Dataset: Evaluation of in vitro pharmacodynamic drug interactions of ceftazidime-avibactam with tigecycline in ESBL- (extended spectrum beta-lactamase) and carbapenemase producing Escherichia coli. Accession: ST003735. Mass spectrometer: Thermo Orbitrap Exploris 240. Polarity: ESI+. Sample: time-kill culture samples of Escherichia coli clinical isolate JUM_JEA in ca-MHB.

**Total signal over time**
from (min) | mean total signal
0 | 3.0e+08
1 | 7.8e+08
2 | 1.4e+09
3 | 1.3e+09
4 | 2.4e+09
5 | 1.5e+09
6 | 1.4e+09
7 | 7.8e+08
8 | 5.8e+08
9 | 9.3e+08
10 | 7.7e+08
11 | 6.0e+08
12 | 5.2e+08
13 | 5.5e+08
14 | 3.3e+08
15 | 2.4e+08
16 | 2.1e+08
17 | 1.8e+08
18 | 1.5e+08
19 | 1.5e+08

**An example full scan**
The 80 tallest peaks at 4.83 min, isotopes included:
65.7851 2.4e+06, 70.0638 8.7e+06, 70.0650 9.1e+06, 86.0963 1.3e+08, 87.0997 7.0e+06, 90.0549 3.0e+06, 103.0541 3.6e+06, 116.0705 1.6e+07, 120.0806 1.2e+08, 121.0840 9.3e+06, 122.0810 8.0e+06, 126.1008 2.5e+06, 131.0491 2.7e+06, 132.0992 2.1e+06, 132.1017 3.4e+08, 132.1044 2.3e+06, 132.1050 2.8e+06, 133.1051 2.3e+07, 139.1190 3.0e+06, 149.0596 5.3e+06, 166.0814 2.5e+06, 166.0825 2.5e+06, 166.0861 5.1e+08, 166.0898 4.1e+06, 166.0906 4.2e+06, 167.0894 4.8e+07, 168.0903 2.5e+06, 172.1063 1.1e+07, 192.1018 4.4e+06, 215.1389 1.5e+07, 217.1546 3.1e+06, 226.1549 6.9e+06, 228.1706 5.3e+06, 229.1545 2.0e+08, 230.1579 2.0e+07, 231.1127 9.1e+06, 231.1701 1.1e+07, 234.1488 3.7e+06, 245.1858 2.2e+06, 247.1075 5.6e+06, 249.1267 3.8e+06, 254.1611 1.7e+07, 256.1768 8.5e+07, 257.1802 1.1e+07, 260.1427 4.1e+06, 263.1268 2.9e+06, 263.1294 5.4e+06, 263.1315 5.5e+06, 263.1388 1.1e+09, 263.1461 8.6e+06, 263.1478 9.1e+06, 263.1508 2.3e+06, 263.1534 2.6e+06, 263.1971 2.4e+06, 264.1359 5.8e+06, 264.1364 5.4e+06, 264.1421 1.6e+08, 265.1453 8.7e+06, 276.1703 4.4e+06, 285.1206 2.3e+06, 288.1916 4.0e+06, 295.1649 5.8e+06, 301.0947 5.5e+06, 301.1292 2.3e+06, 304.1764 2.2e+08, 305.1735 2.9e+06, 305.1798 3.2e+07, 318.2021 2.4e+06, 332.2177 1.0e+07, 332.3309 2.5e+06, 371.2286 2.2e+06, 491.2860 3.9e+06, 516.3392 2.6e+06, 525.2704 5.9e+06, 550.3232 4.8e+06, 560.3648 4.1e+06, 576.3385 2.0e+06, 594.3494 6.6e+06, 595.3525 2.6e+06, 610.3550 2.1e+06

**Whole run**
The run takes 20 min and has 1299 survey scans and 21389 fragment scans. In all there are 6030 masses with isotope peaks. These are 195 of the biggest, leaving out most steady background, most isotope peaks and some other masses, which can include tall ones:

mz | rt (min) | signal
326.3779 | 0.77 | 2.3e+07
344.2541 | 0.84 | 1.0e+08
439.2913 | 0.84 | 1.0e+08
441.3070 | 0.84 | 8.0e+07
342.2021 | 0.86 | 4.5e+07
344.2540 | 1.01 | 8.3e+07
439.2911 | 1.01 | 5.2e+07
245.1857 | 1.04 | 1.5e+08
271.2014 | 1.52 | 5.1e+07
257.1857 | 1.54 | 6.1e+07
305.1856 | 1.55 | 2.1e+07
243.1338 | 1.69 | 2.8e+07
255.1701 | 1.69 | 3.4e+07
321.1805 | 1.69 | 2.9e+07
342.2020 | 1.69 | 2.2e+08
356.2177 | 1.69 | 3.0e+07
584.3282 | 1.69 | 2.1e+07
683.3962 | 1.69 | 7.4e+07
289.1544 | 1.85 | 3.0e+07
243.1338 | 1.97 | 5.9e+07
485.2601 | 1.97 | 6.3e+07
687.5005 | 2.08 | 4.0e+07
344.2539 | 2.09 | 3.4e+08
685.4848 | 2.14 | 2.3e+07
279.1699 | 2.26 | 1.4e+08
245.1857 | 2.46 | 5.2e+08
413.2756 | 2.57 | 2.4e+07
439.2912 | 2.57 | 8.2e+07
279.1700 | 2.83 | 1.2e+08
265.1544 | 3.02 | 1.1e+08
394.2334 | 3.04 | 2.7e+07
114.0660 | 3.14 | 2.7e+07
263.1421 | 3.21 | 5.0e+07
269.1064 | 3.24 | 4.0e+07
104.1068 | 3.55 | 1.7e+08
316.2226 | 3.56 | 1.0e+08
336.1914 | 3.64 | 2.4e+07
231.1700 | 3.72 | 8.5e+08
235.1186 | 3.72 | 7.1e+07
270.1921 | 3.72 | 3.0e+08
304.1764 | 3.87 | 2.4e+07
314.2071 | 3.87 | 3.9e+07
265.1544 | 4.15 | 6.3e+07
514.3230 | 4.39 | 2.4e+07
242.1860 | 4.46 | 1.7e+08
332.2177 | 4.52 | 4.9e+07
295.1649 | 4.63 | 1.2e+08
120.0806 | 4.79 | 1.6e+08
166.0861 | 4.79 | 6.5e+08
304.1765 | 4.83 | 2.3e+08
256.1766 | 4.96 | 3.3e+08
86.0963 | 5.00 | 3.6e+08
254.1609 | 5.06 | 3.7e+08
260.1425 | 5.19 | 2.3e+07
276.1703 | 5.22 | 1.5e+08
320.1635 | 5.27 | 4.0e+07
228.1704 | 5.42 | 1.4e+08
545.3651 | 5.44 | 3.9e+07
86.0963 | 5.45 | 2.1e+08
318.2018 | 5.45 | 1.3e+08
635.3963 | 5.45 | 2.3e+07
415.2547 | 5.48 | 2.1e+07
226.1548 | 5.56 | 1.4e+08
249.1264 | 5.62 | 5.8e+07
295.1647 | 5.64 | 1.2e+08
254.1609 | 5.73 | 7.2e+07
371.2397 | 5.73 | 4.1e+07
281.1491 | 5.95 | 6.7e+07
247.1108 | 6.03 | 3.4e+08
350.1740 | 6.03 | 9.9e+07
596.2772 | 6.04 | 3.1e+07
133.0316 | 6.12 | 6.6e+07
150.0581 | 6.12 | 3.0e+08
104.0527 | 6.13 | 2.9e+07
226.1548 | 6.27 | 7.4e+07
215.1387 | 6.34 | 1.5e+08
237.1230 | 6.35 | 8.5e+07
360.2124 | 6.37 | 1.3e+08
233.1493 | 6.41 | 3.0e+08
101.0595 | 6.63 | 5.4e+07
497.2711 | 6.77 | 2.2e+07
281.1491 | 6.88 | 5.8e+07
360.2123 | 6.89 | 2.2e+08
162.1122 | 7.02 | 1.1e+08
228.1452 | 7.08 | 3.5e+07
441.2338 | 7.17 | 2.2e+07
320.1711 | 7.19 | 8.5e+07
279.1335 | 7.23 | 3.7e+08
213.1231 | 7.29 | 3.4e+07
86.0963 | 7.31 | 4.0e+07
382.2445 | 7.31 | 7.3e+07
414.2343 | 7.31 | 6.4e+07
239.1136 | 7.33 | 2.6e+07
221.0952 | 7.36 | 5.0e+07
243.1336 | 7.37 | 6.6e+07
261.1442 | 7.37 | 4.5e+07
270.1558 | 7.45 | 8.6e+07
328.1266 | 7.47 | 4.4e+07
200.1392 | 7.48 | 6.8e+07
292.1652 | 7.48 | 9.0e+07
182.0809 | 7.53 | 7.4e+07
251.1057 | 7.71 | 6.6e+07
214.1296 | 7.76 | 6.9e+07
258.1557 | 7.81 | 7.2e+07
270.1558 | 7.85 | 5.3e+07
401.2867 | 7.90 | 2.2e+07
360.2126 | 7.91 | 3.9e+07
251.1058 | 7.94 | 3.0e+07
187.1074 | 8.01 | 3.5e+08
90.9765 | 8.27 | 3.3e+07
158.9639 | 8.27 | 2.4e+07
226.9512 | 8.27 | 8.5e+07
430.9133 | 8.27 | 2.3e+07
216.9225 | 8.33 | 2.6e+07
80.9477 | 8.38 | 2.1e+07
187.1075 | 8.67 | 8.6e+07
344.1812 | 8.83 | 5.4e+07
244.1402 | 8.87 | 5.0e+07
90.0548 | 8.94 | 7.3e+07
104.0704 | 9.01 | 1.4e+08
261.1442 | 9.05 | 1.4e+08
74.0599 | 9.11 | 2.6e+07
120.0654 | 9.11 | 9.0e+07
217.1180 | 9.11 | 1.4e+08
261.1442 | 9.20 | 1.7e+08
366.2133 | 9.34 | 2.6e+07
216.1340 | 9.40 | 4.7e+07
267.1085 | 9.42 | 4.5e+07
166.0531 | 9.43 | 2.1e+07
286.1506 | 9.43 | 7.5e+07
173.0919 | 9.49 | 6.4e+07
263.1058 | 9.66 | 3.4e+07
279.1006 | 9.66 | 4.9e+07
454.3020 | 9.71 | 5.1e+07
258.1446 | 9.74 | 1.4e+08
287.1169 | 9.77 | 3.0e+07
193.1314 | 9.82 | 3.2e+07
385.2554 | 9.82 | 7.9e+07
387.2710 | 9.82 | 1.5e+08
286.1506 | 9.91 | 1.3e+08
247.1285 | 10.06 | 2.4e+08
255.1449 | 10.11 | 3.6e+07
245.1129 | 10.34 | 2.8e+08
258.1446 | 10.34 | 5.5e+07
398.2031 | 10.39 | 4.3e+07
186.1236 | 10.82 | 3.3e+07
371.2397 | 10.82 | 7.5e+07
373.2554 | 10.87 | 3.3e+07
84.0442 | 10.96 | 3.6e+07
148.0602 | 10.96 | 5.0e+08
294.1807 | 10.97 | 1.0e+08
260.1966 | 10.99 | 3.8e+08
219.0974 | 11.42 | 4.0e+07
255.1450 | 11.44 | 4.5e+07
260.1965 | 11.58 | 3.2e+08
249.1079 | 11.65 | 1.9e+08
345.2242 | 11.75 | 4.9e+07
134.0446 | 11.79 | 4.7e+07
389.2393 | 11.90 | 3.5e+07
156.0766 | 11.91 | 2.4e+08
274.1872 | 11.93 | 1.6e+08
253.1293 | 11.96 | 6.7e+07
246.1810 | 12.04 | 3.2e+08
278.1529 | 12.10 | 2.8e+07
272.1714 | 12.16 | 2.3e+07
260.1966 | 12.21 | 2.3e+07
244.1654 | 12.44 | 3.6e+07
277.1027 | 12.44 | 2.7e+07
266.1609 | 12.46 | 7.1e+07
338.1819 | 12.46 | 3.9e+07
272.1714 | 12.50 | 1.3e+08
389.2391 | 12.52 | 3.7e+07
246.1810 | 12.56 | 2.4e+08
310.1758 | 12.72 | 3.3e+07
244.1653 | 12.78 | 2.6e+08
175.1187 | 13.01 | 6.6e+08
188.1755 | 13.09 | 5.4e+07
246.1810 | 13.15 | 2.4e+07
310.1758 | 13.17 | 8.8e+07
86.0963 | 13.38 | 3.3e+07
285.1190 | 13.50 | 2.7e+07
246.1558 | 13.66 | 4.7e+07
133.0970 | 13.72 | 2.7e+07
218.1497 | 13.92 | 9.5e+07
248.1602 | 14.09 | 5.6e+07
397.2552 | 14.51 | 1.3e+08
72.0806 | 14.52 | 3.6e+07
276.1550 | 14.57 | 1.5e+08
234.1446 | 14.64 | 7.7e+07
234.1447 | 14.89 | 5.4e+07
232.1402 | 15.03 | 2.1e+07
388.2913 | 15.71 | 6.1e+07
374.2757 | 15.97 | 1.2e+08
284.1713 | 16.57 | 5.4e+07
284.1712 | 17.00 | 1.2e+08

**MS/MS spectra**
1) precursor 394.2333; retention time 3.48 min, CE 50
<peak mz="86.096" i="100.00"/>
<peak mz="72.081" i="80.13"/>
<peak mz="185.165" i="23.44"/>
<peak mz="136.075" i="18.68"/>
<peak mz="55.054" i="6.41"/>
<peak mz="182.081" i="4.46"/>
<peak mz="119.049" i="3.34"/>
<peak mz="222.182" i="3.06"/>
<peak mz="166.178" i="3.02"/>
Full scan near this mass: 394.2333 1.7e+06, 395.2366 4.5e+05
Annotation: [M+H]+ of C20H31N3O5; a weak lead is Leu-Val-Tyr, CC(C)CC(N)C(=O)NC(C(=O)NC(Cc1ccc(O)cc1)C(=O)O)C(C)C or something close to it. Estimated probability 0.53. Likely class: Polypeptides.
Peaks:
185.165 C10H21N2O+
182.081 C9H12NO3+
136.075 C8H10NO+
86.096 C5H12N+
72.081 C4H10N+
55.054 C4H7+
Chance of each structure for C20H31N3O5 [M+H]+:
Leu-Val-Tyr, CC(C)CC(N)C(=O)NC(C(=O)NC(Cc1ccc(O)cc1)C(=O)O)C(C)C 0.41
Ile-Val-Tyr, CCC(C)C(N)C(=O)NC(C(=O)NC(Cc1ccc(O)cc1)C(=O)O)C(C)C 0.12
not listed 0.47

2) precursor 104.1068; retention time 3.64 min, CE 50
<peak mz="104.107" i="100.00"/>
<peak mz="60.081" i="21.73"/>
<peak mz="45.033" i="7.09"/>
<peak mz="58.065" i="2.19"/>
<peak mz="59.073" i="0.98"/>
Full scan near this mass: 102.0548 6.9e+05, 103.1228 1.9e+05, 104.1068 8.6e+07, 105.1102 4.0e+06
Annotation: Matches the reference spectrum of Choline. Formula C5H14NO, ion [M]+, structure C[N+](C)(C)CCO.
Peaks:
104.107 C5H14NO+ precursor
60.081 C3H10N+ protonated trimethylamine
58.065 C3H8N+ dimethyliminium
45.033 C2H5O+

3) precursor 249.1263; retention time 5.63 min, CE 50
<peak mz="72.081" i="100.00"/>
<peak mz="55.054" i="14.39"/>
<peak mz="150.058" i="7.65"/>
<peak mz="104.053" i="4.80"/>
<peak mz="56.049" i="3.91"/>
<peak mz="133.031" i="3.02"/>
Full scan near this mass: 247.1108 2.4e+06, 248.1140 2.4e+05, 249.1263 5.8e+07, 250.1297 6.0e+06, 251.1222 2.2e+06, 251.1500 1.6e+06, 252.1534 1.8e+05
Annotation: [M+H]+ of C10H20N2O3S; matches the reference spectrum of CSCCC(NC(=O)C(N)C(C)C)C(=O)O.
Peaks:
150.058 C5H12NO2S+ from *NC(CCSC)C(=O)O
133.031 C5H9O2S+ from *C(CCSC)C(=O)O
104.053 C4H10NS+
72.081 C4H10N+ valine immonium
56.049 C3H6N+
55.054 C4H7+

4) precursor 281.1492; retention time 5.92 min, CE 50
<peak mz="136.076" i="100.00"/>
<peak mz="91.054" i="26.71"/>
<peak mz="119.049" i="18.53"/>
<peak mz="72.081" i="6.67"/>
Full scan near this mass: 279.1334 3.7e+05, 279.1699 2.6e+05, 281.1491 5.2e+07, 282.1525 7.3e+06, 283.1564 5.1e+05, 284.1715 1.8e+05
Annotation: Putatively Tyrosyl-Valine (C14H20N2O4, [M+H]+): CC(C)C(NC(=O)C(N)Cc1ccc(O)cc1)C(=O)O.
Peaks:
136.076 C8H10NO+ tyrosine immonium
119.049 C8H7O+
91.054 C7H7+ benzyl/tropylium
72.081 C4H10N+ valine immonium

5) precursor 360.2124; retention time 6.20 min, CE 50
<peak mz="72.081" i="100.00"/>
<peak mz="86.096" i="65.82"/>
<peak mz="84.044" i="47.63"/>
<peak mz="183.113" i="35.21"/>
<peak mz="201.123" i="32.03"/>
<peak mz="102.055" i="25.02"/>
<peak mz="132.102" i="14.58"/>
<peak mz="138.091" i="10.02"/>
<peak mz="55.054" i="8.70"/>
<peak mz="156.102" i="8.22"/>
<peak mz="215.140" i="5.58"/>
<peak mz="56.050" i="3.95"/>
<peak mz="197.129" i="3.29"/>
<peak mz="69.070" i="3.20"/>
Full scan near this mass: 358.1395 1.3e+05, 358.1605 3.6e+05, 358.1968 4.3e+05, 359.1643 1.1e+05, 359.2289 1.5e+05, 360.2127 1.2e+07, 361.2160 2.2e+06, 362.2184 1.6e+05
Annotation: [M+H]+ of C16H29N3O6; a weak lead is Glu-Val-Leu, CC(C)CC(NC(=O)C(NC(=O)C(N)CCC(=O)O)C(C)C)C(=O)O or something close to it. Estimated probability 0.52. Likely class: Polypeptides.
Peaks:
215.140 C10H19N2O3+
201.123 C9H17N2O3+
183.113 C9H15N2O2+
156.102 C8H14NO2+
138.091 C8H12NO+
132.102 C6H14NO2+
102.055 C4H8NO2+
86.096 C5H12N+
84.044 C4H6NO+
72.081 C4H10N+
55.054 C4H7+

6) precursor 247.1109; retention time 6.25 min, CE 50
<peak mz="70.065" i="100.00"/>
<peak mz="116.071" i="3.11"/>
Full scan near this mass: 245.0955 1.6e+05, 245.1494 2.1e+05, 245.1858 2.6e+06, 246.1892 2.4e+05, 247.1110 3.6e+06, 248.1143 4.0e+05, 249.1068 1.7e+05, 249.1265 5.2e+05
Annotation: Likely Methionylproline, CSCCC(N)C(=O)N1CCCC1C(=O)O or a close isomer (C10H18N2O3S, [M+H]+). Estimated probability 0.73.
Peaks:
70.065 C4H8N+

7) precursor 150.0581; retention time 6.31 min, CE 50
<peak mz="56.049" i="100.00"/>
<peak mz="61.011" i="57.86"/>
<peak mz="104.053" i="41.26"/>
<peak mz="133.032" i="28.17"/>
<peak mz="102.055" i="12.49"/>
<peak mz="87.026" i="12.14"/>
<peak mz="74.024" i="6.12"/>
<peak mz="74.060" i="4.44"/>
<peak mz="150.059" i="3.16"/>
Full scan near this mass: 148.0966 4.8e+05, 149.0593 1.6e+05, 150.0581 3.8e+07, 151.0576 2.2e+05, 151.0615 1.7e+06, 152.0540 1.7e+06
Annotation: [M+H]+, C5H11NO2S, CSCCC(N)C(=O)O, Methionine [level 2].
Peaks:
150.059 C5H12NO2S+ precursor
133.032 C5H9O2S+
104.053 C4H10NS+
102.055 C4H8NO2+
87.026 C4H7S+
74.060 C3H8NO+
74.024 C2H4NO2+
61.011 C2H5S+
56.049 C3H6N+

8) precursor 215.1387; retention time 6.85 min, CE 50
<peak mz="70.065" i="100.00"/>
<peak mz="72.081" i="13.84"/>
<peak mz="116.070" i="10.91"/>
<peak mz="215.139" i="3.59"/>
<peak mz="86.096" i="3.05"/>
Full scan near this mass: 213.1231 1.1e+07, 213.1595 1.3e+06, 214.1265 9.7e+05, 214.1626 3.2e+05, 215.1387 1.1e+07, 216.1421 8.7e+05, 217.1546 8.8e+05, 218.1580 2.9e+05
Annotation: Putatively H-Pro-Val-OH (C10H18N2O3, [M+H]+): C(=O)(O)C(NC(=O)C1CCCN1)C(C)C.
Peaks:
215.139 C10H19N2O3+ precursor
116.070 C5H10NO2+ from *NC(C(=O)O)C(C)C
86.096 C5H12N+
72.081 C4H10N+ valine immonium
70.065 C4H8N+ pyrrolinium (proline/pyrrolidine immonium)

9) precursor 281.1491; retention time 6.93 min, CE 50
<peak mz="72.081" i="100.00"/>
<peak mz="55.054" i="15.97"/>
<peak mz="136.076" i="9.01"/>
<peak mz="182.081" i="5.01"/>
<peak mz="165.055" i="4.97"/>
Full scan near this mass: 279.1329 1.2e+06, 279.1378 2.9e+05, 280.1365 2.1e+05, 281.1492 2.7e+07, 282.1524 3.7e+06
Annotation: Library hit: Val-Tyr; C14H20N2O4; [M+H]+; CC(C)C(N)C(=O)NC(Cc1ccc(O)cc1)C(=O)O.
Peaks:
182.081 C9H12NO3+ from *NC(Cc1ccc(O)cc1)C(=O)O
165.055 C9H9O3+ from *C(Cc1ccc(O)cc1)C(=O)O
136.076 C8H10NO+ tyrosine immonium
72.081 C4H10N+ valine immonium
55.054 C4H7+

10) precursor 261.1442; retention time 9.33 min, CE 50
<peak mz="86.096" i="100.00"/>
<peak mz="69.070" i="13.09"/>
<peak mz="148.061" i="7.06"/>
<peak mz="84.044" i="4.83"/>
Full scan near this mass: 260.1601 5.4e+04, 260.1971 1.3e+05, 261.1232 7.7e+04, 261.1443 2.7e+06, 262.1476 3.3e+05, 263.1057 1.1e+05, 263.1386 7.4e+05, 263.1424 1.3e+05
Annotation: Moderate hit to Leu-Glu, CC(C)CC(N)C(=O)NC(CCC(=O)O)C(=O)O; C11H20N2O5 as [M+H]+. The formula is firmer than the structure. The spectrum does not separate it from Isoleucylglutamate (CCC(C)C(N)C(=O)NC(CCC(=O)O)C(=O)O).
Peaks:
148.061 C5H10NO4+
86.096 C5H12N+
84.044 C4H6NO+
69.070 C5H9+

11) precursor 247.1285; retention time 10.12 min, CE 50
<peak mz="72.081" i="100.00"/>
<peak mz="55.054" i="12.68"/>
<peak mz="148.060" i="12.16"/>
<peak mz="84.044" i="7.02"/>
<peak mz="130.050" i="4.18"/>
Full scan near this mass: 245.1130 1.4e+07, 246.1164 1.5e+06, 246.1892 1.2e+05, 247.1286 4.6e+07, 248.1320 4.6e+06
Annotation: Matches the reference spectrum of Val-Glu. Formula C10H18N2O5, ion [M+H]+, structure CC(C)C(N)C(=O)NC(CCC(=O)O)C(=O)O.
Peaks:
148.060 C5H10NO4+ from *NC(CCC(=O)O)C(=O)O
130.050 C5H8NO3+
84.044 C4H6NO+
72.081 C4H10N+ valine immonium
55.054 C4H7+

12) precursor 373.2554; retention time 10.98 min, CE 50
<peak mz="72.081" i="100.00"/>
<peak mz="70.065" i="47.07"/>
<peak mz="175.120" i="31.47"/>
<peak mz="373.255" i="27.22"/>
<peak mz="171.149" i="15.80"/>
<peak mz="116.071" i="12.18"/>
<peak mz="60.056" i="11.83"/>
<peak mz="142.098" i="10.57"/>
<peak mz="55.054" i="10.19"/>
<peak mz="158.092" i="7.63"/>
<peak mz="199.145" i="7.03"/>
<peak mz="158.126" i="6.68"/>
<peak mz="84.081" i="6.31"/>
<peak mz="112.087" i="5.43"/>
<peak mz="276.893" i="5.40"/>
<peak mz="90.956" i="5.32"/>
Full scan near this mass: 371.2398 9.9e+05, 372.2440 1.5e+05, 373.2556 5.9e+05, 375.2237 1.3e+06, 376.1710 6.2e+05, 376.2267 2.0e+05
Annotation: [M+H]+ of C16H32N6O4; a weak lead is Val-Val-Arg, CC(C)C(N)C(=O)NC(C(=O)NC(CCCN=C(N)N)C(=O)O)C(C)C or something close to it. Estimated probability 0.57.
Peaks:
373.255 C16H33N6O4+ precursor
199.145 C10H19N2O2+
175.120 C6H15N4O2+
171.149 C9H19N2O+
158.092 C6H12N3O2+
142.098 C6H12N3O+
116.071 C5H10NO2+
112.087 C5H10N3+
84.081 C5H10N+
72.081 C4H10N+
70.065 C4H8N+
55.054 C4H7+

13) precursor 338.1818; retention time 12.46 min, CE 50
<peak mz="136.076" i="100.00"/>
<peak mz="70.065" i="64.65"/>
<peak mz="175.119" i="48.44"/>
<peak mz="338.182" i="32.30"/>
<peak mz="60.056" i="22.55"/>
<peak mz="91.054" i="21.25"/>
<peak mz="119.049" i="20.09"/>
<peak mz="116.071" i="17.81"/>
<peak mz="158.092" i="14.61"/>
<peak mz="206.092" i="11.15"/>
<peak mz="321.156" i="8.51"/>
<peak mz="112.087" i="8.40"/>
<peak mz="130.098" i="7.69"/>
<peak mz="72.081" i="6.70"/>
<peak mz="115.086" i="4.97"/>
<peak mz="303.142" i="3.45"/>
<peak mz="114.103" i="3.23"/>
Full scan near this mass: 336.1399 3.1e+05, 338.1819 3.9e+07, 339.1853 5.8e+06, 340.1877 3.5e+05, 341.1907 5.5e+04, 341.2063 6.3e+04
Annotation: Likely Kyotorphin, N=C(N)NCCCC(NC(=O)C(N)Cc1ccc(O)cc1)C(=O)O or a close isomer (C15H23N5O4, [M+H]+). Estimated probability 0.82.
Peaks:
338.182 C15H24N5O4+ precursor
321.156 C15H21N4O4+
206.092 C10H12N3O2+
175.119 C6H15N4O2+
158.092 C6H12N3O2+
136.076 C8H10NO+
130.098 C5H12N3O+
119.049 C8H7O+
116.071 C5H10NO2+
115.086 C5H11N2O+
112.087 C5H10N3+
91.054 C7H7+
72.081 C4H10N+
70.065 C4H8N+

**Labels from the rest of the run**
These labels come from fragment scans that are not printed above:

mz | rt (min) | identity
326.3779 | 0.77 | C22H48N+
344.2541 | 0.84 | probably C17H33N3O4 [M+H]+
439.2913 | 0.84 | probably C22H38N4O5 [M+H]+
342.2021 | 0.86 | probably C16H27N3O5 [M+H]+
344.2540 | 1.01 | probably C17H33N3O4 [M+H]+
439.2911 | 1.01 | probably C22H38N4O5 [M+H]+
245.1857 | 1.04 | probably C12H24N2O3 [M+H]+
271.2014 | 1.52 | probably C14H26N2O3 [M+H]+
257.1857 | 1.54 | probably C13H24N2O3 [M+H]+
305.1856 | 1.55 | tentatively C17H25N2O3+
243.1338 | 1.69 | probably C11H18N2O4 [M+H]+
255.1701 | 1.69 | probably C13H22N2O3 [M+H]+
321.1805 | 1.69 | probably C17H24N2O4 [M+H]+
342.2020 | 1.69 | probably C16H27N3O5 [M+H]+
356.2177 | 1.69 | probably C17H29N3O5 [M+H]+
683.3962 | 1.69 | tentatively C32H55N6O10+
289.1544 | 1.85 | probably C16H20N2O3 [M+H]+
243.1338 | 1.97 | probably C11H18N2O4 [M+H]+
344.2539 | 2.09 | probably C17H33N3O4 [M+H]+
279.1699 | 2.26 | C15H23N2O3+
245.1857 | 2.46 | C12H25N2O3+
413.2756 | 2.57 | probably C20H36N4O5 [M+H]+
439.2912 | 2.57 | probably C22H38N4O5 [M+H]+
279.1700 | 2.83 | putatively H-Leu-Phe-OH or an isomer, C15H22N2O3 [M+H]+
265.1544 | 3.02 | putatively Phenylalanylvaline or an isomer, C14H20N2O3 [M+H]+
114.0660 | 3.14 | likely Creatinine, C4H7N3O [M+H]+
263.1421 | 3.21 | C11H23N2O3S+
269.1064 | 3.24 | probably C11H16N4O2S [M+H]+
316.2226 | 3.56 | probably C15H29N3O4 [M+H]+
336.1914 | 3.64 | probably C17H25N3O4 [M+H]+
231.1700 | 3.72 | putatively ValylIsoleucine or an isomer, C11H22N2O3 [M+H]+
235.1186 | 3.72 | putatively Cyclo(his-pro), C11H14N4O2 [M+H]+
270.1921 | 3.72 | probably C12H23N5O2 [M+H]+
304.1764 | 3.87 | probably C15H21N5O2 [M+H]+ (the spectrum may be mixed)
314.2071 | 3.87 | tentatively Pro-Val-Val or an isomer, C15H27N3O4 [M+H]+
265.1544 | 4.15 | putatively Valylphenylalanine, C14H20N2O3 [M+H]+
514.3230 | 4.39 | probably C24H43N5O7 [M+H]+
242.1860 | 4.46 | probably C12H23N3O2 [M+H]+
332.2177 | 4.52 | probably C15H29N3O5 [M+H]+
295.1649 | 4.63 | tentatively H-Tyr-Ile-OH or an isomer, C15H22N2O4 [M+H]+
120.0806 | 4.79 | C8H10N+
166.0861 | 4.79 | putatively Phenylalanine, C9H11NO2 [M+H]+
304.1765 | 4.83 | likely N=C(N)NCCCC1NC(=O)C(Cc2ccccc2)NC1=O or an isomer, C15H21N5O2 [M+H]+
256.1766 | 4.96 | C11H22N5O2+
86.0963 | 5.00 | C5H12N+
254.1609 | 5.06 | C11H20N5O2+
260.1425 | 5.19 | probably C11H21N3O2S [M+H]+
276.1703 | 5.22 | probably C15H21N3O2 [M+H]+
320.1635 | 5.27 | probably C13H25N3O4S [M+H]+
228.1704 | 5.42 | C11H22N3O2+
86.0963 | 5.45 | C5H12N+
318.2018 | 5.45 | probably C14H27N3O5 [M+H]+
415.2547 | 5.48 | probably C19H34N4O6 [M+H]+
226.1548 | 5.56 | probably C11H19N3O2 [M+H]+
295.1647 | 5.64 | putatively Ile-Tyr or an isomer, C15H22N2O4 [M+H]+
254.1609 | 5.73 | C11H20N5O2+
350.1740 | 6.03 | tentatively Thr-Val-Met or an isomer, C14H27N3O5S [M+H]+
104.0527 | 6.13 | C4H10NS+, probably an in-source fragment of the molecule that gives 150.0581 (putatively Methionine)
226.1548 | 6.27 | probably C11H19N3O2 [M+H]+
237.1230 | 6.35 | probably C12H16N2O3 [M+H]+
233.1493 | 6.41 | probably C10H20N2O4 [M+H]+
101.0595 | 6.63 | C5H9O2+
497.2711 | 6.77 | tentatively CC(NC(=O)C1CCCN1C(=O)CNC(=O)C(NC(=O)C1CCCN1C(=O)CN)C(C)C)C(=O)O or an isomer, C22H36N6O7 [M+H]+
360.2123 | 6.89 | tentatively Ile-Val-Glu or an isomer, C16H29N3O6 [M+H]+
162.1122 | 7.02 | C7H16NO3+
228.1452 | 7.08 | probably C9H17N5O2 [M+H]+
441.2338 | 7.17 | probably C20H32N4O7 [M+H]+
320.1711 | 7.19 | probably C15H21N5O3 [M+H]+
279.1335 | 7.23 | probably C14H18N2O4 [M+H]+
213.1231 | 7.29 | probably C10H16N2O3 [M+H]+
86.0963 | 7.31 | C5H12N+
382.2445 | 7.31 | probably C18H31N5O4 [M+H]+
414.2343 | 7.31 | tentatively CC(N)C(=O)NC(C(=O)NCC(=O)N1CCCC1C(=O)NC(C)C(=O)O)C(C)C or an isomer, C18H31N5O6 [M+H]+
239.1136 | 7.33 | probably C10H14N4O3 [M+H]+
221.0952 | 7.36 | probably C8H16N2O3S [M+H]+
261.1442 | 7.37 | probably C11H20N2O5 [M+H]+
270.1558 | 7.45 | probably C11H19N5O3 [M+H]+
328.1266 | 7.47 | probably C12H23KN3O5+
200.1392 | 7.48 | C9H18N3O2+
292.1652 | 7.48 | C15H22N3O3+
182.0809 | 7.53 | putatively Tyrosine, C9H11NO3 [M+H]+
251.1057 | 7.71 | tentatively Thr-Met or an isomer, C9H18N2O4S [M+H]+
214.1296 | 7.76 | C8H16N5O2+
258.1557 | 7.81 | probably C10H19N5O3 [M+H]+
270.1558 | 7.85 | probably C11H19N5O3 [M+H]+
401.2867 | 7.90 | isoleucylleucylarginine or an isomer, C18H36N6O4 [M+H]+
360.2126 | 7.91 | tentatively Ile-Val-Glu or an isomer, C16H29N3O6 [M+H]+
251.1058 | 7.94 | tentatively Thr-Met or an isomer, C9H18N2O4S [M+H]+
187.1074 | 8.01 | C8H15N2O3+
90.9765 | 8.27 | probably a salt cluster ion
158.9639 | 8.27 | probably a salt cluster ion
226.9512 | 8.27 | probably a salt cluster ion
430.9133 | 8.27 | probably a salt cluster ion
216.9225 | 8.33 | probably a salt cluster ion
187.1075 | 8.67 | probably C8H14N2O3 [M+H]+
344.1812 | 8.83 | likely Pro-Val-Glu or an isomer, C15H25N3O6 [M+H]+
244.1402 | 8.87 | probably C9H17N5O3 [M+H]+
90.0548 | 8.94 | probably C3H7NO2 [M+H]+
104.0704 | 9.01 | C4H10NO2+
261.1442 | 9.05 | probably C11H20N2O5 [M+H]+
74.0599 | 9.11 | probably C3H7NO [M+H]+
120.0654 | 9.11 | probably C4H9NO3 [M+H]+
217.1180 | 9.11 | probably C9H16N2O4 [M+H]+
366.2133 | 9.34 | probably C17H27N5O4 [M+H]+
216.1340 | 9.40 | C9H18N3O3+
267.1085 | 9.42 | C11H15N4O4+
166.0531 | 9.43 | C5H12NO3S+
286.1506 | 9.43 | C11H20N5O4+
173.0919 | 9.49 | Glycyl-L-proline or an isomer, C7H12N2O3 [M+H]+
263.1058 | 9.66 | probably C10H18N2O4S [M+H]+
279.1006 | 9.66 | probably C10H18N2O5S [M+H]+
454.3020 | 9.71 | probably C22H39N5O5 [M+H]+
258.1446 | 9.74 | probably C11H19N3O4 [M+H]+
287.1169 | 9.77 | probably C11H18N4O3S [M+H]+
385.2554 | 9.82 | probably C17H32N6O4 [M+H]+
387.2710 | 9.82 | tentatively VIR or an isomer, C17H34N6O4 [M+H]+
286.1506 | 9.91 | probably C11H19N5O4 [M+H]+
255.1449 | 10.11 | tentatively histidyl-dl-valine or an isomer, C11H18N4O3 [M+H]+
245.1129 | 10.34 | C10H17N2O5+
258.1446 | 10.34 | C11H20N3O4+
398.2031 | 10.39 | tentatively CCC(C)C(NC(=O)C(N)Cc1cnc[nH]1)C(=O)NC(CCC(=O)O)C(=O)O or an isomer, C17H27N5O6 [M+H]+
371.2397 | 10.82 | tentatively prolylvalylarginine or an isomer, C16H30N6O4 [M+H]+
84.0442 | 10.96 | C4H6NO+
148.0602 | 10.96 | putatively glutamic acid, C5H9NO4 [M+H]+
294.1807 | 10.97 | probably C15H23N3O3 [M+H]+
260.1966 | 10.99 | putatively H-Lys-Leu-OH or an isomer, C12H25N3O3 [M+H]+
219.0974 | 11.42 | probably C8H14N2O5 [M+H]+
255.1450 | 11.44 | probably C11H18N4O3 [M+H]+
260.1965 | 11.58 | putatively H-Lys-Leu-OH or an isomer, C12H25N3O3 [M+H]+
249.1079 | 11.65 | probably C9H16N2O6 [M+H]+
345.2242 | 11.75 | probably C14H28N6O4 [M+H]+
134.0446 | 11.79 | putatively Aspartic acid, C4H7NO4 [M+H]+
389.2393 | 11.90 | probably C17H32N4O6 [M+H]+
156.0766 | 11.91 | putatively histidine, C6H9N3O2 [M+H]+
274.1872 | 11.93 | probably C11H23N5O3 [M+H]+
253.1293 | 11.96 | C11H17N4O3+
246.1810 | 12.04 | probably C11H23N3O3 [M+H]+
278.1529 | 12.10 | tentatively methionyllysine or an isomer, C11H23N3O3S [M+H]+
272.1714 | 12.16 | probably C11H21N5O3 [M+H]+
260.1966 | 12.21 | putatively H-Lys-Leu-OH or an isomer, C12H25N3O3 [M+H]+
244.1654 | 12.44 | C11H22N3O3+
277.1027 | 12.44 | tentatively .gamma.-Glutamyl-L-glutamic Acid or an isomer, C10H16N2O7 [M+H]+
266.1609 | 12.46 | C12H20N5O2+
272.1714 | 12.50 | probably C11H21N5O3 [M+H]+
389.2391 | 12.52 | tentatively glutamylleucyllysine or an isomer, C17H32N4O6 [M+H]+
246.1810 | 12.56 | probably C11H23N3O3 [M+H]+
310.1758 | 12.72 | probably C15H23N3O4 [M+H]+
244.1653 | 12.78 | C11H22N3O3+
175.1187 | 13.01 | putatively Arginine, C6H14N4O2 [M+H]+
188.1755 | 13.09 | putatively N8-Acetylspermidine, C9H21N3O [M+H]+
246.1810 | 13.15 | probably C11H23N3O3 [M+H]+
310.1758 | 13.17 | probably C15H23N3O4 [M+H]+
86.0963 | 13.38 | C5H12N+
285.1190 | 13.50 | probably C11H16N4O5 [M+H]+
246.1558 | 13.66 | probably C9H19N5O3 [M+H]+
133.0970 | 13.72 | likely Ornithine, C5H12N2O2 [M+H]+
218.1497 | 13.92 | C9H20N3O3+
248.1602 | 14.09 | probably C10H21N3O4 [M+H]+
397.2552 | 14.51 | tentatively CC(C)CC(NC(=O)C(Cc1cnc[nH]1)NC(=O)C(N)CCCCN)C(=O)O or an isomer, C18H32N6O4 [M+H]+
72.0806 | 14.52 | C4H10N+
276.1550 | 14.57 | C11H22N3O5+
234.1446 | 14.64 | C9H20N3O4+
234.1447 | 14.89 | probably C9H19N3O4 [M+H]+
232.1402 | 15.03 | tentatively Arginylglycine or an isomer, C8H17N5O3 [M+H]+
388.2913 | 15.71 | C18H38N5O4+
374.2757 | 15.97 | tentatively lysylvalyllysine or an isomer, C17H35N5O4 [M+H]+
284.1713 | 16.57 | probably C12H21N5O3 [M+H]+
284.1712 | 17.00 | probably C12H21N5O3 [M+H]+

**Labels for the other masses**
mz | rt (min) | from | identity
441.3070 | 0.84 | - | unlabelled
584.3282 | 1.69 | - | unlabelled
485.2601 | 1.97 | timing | probably [2M+H]+ of the molecule that gives 243.1338 (C11H18N2O4)
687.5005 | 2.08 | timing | probably [2M+H]+ of the molecule that gives 344.2539 (C17H33N3O4)
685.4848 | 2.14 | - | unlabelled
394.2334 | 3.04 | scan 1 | tentatively Leu-Val-Tyr or an isomer, C20H31N3O5 [M+H]+
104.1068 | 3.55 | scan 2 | putatively Choline, C5H14NO [M]+
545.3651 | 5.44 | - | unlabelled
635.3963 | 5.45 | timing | probably [2M+H]+ of the molecule that gives 318.2018 (C14H27N3O5)
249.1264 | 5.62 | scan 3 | putatively CSCCC(NC(=O)C(N)C(C)C)C(=O)O, C10H20N2O3S [M+H]+
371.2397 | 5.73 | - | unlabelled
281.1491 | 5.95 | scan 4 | putatively Tyrosyl-Valine, C14H20N2O4 [M+H]+
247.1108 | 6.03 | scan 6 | likely Methionylproline or an isomer, C10H18N2O3S [M+H]+
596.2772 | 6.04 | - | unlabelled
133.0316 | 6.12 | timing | probably [M+H-NH3]+ of the molecule that gives 150.0581 (putatively Methionine)
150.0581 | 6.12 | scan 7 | putatively Methionine, C5H11NO2S [M+H]+
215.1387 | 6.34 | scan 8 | putatively H-Pro-Val-OH, C10H18N2O3 [M+H]+
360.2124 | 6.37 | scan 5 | tentatively Glu-Val-Leu or an isomer, C16H29N3O6 [M+H]+
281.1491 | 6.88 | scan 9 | putatively Val-Tyr, C14H20N2O4 [M+H]+
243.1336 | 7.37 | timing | probably [M+H-H2O]+ of the molecule that gives 261.1442 (C11H20N2O5)
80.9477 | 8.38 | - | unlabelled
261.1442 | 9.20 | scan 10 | tentatively Leu-Glu or an isomer, C11H20N2O5 [M+H]+
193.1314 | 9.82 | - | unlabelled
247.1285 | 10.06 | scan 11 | putatively Val-Glu, C10H18N2O5 [M+H]+
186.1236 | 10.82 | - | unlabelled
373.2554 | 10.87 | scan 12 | tentatively Val-Val-Arg or an isomer, C16H32N6O4 [M+H]+
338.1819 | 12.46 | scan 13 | likely Kyotorphin or an isomer, C15H23N5O4 [M+H]+

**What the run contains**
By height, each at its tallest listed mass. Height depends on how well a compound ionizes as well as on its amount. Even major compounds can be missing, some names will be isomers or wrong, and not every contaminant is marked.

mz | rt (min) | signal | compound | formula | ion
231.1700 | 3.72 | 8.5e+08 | putatively ValylIsoleucine or an isomer | C11H22N2O3 | [M+H]+
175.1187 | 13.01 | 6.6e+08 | putatively Arginine | C6H14N4O2 | [M+H]+
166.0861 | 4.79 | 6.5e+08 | putatively Phenylalanine | C9H11NO2 | [M+H]+
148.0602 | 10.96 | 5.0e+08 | putatively glutamic acid | C5H9NO4 | [M+H]+
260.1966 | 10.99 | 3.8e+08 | putatively H-Lys-Leu-OH or an isomer | C12H25N3O3 | [M+H]+
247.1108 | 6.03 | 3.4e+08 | likely Methionylproline or an isomer | C10H18N2O3S | [M+H]+
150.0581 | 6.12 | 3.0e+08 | putatively Methionine | C5H11NO2S | [M+H]+
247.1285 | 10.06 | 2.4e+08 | putatively Val-Glu | C10H18N2O5 | [M+H]+
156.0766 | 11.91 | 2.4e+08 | putatively histidine | C6H9N3O2 | [M+H]+
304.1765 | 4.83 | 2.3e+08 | likely N=C(N)NCCCC1NC(=O)C(Cc2ccccc2)NC1=O or an isomer | C15H21N5O2 | [M+H]+
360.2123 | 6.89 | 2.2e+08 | tentatively Ile-Val-Glu or an isomer | C16H29N3O6 | [M+H]+
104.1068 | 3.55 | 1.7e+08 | putatively Choline | C5H14NO | [M]+
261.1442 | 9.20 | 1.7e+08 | tentatively Leu-Glu or an isomer | C11H20N2O5 | [M+H]+
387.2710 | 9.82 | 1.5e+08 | tentatively VIR or an isomer | C17H34N6O4 | [M+H]+
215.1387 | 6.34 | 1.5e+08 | putatively H-Pro-Val-OH | C10H18N2O3 | [M+H]+
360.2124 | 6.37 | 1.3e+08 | tentatively Glu-Val-Leu or an isomer | C16H29N3O6 | [M+H]+
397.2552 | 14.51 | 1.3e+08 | tentatively CC(C)CC(NC(=O)C(Cc1cnc[nH]1)NC(=O)C(N)CCCCN)C(=O)O or an isomer | C18H32N6O4 | [M+H]+
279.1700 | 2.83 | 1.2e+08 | putatively H-Leu-Phe-OH or an isomer | C15H22N2O3 | [M+H]+
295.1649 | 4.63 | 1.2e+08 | tentatively H-Tyr-Ile-OH or an isomer | C15H22N2O4 | [M+H]+
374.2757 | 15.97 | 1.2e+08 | tentatively lysylvalyllysine or an isomer | C17H35N5O4 | [M+H]+
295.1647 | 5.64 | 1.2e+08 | putatively Ile-Tyr or an isomer | C15H22N2O4 | [M+H]+
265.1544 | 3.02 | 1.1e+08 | putatively Phenylalanylvaline or an isomer | C14H20N2O3 | [M+H]+
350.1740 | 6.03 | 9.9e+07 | tentatively Thr-Val-Met or an isomer | C14H27N3O5S | [M+H]+
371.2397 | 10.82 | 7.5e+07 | tentatively prolylvalylarginine or an isomer | C16H30N6O4 | [M+H]+
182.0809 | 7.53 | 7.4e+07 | putatively Tyrosine | C9H11NO3 | [M+H]+
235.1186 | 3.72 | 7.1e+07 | putatively Cyclo(his-pro) | C11H14N4O2 | [M+H]+
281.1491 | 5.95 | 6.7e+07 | putatively Tyrosyl-Valine | C14H20N2O4 | [M+H]+
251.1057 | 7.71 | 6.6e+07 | tentatively Thr-Met or an isomer | C9H18N2O4S | [M+H]+
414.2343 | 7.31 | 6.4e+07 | tentatively CC(N)C(=O)NC(C(=O)NCC(=O)N1CCCC1C(=O)NC(C)C(=O)O)C(C)C or an isomer | C18H31N5O6 | [M+H]+
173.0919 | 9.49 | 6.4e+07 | Glycyl-L-proline or an isomer | C7H12N2O3 | [M+H]+
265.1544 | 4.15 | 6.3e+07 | putatively Valylphenylalanine | C14H20N2O3 | [M+H]+
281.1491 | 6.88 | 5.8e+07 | putatively Val-Tyr | C14H20N2O4 | [M+H]+
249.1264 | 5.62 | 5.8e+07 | putatively CSCCC(NC(=O)C(N)C(C)C)C(=O)O | C10H20N2O3S | [M+H]+
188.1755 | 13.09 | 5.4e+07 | putatively N8-Acetylspermidine | C9H21N3O | [M+H]+
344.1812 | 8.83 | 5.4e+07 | likely Pro-Val-Glu or an isomer | C15H25N3O6 | [M+H]+
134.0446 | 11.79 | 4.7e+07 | putatively Aspartic acid | C4H7NO4 | [M+H]+
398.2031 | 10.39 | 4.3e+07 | tentatively CCC(C)C(NC(=O)C(N)Cc1cnc[nH]1)C(=O)NC(CCC(=O)O)C(=O)O or an isomer | C17H27N5O6 | [M+H]+
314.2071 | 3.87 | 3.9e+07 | tentatively Pro-Val-Val or an isomer | C15H27N3O4 | [M+H]+
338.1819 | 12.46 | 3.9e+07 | likely Kyotorphin or an isomer | C15H23N5O4 | [M+H]+
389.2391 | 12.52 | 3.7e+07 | tentatively glutamylleucyllysine or an isomer | C17H32N4O6 | [M+H]+
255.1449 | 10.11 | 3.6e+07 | tentatively histidyl-dl-valine or an isomer | C11H18N4O3 | [M+H]+
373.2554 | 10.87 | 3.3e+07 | tentatively Val-Val-Arg or an isomer | C16H32N6O4 | [M+H]+
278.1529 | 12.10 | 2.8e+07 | tentatively methionyllysine or an isomer | C11H23N3O3S | [M+H]+
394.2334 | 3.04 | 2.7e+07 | tentatively Leu-Val-Tyr or an isomer | C20H31N3O5 | [M+H]+
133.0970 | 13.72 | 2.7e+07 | likely Ornithine | C5H12N2O2 | [M+H]+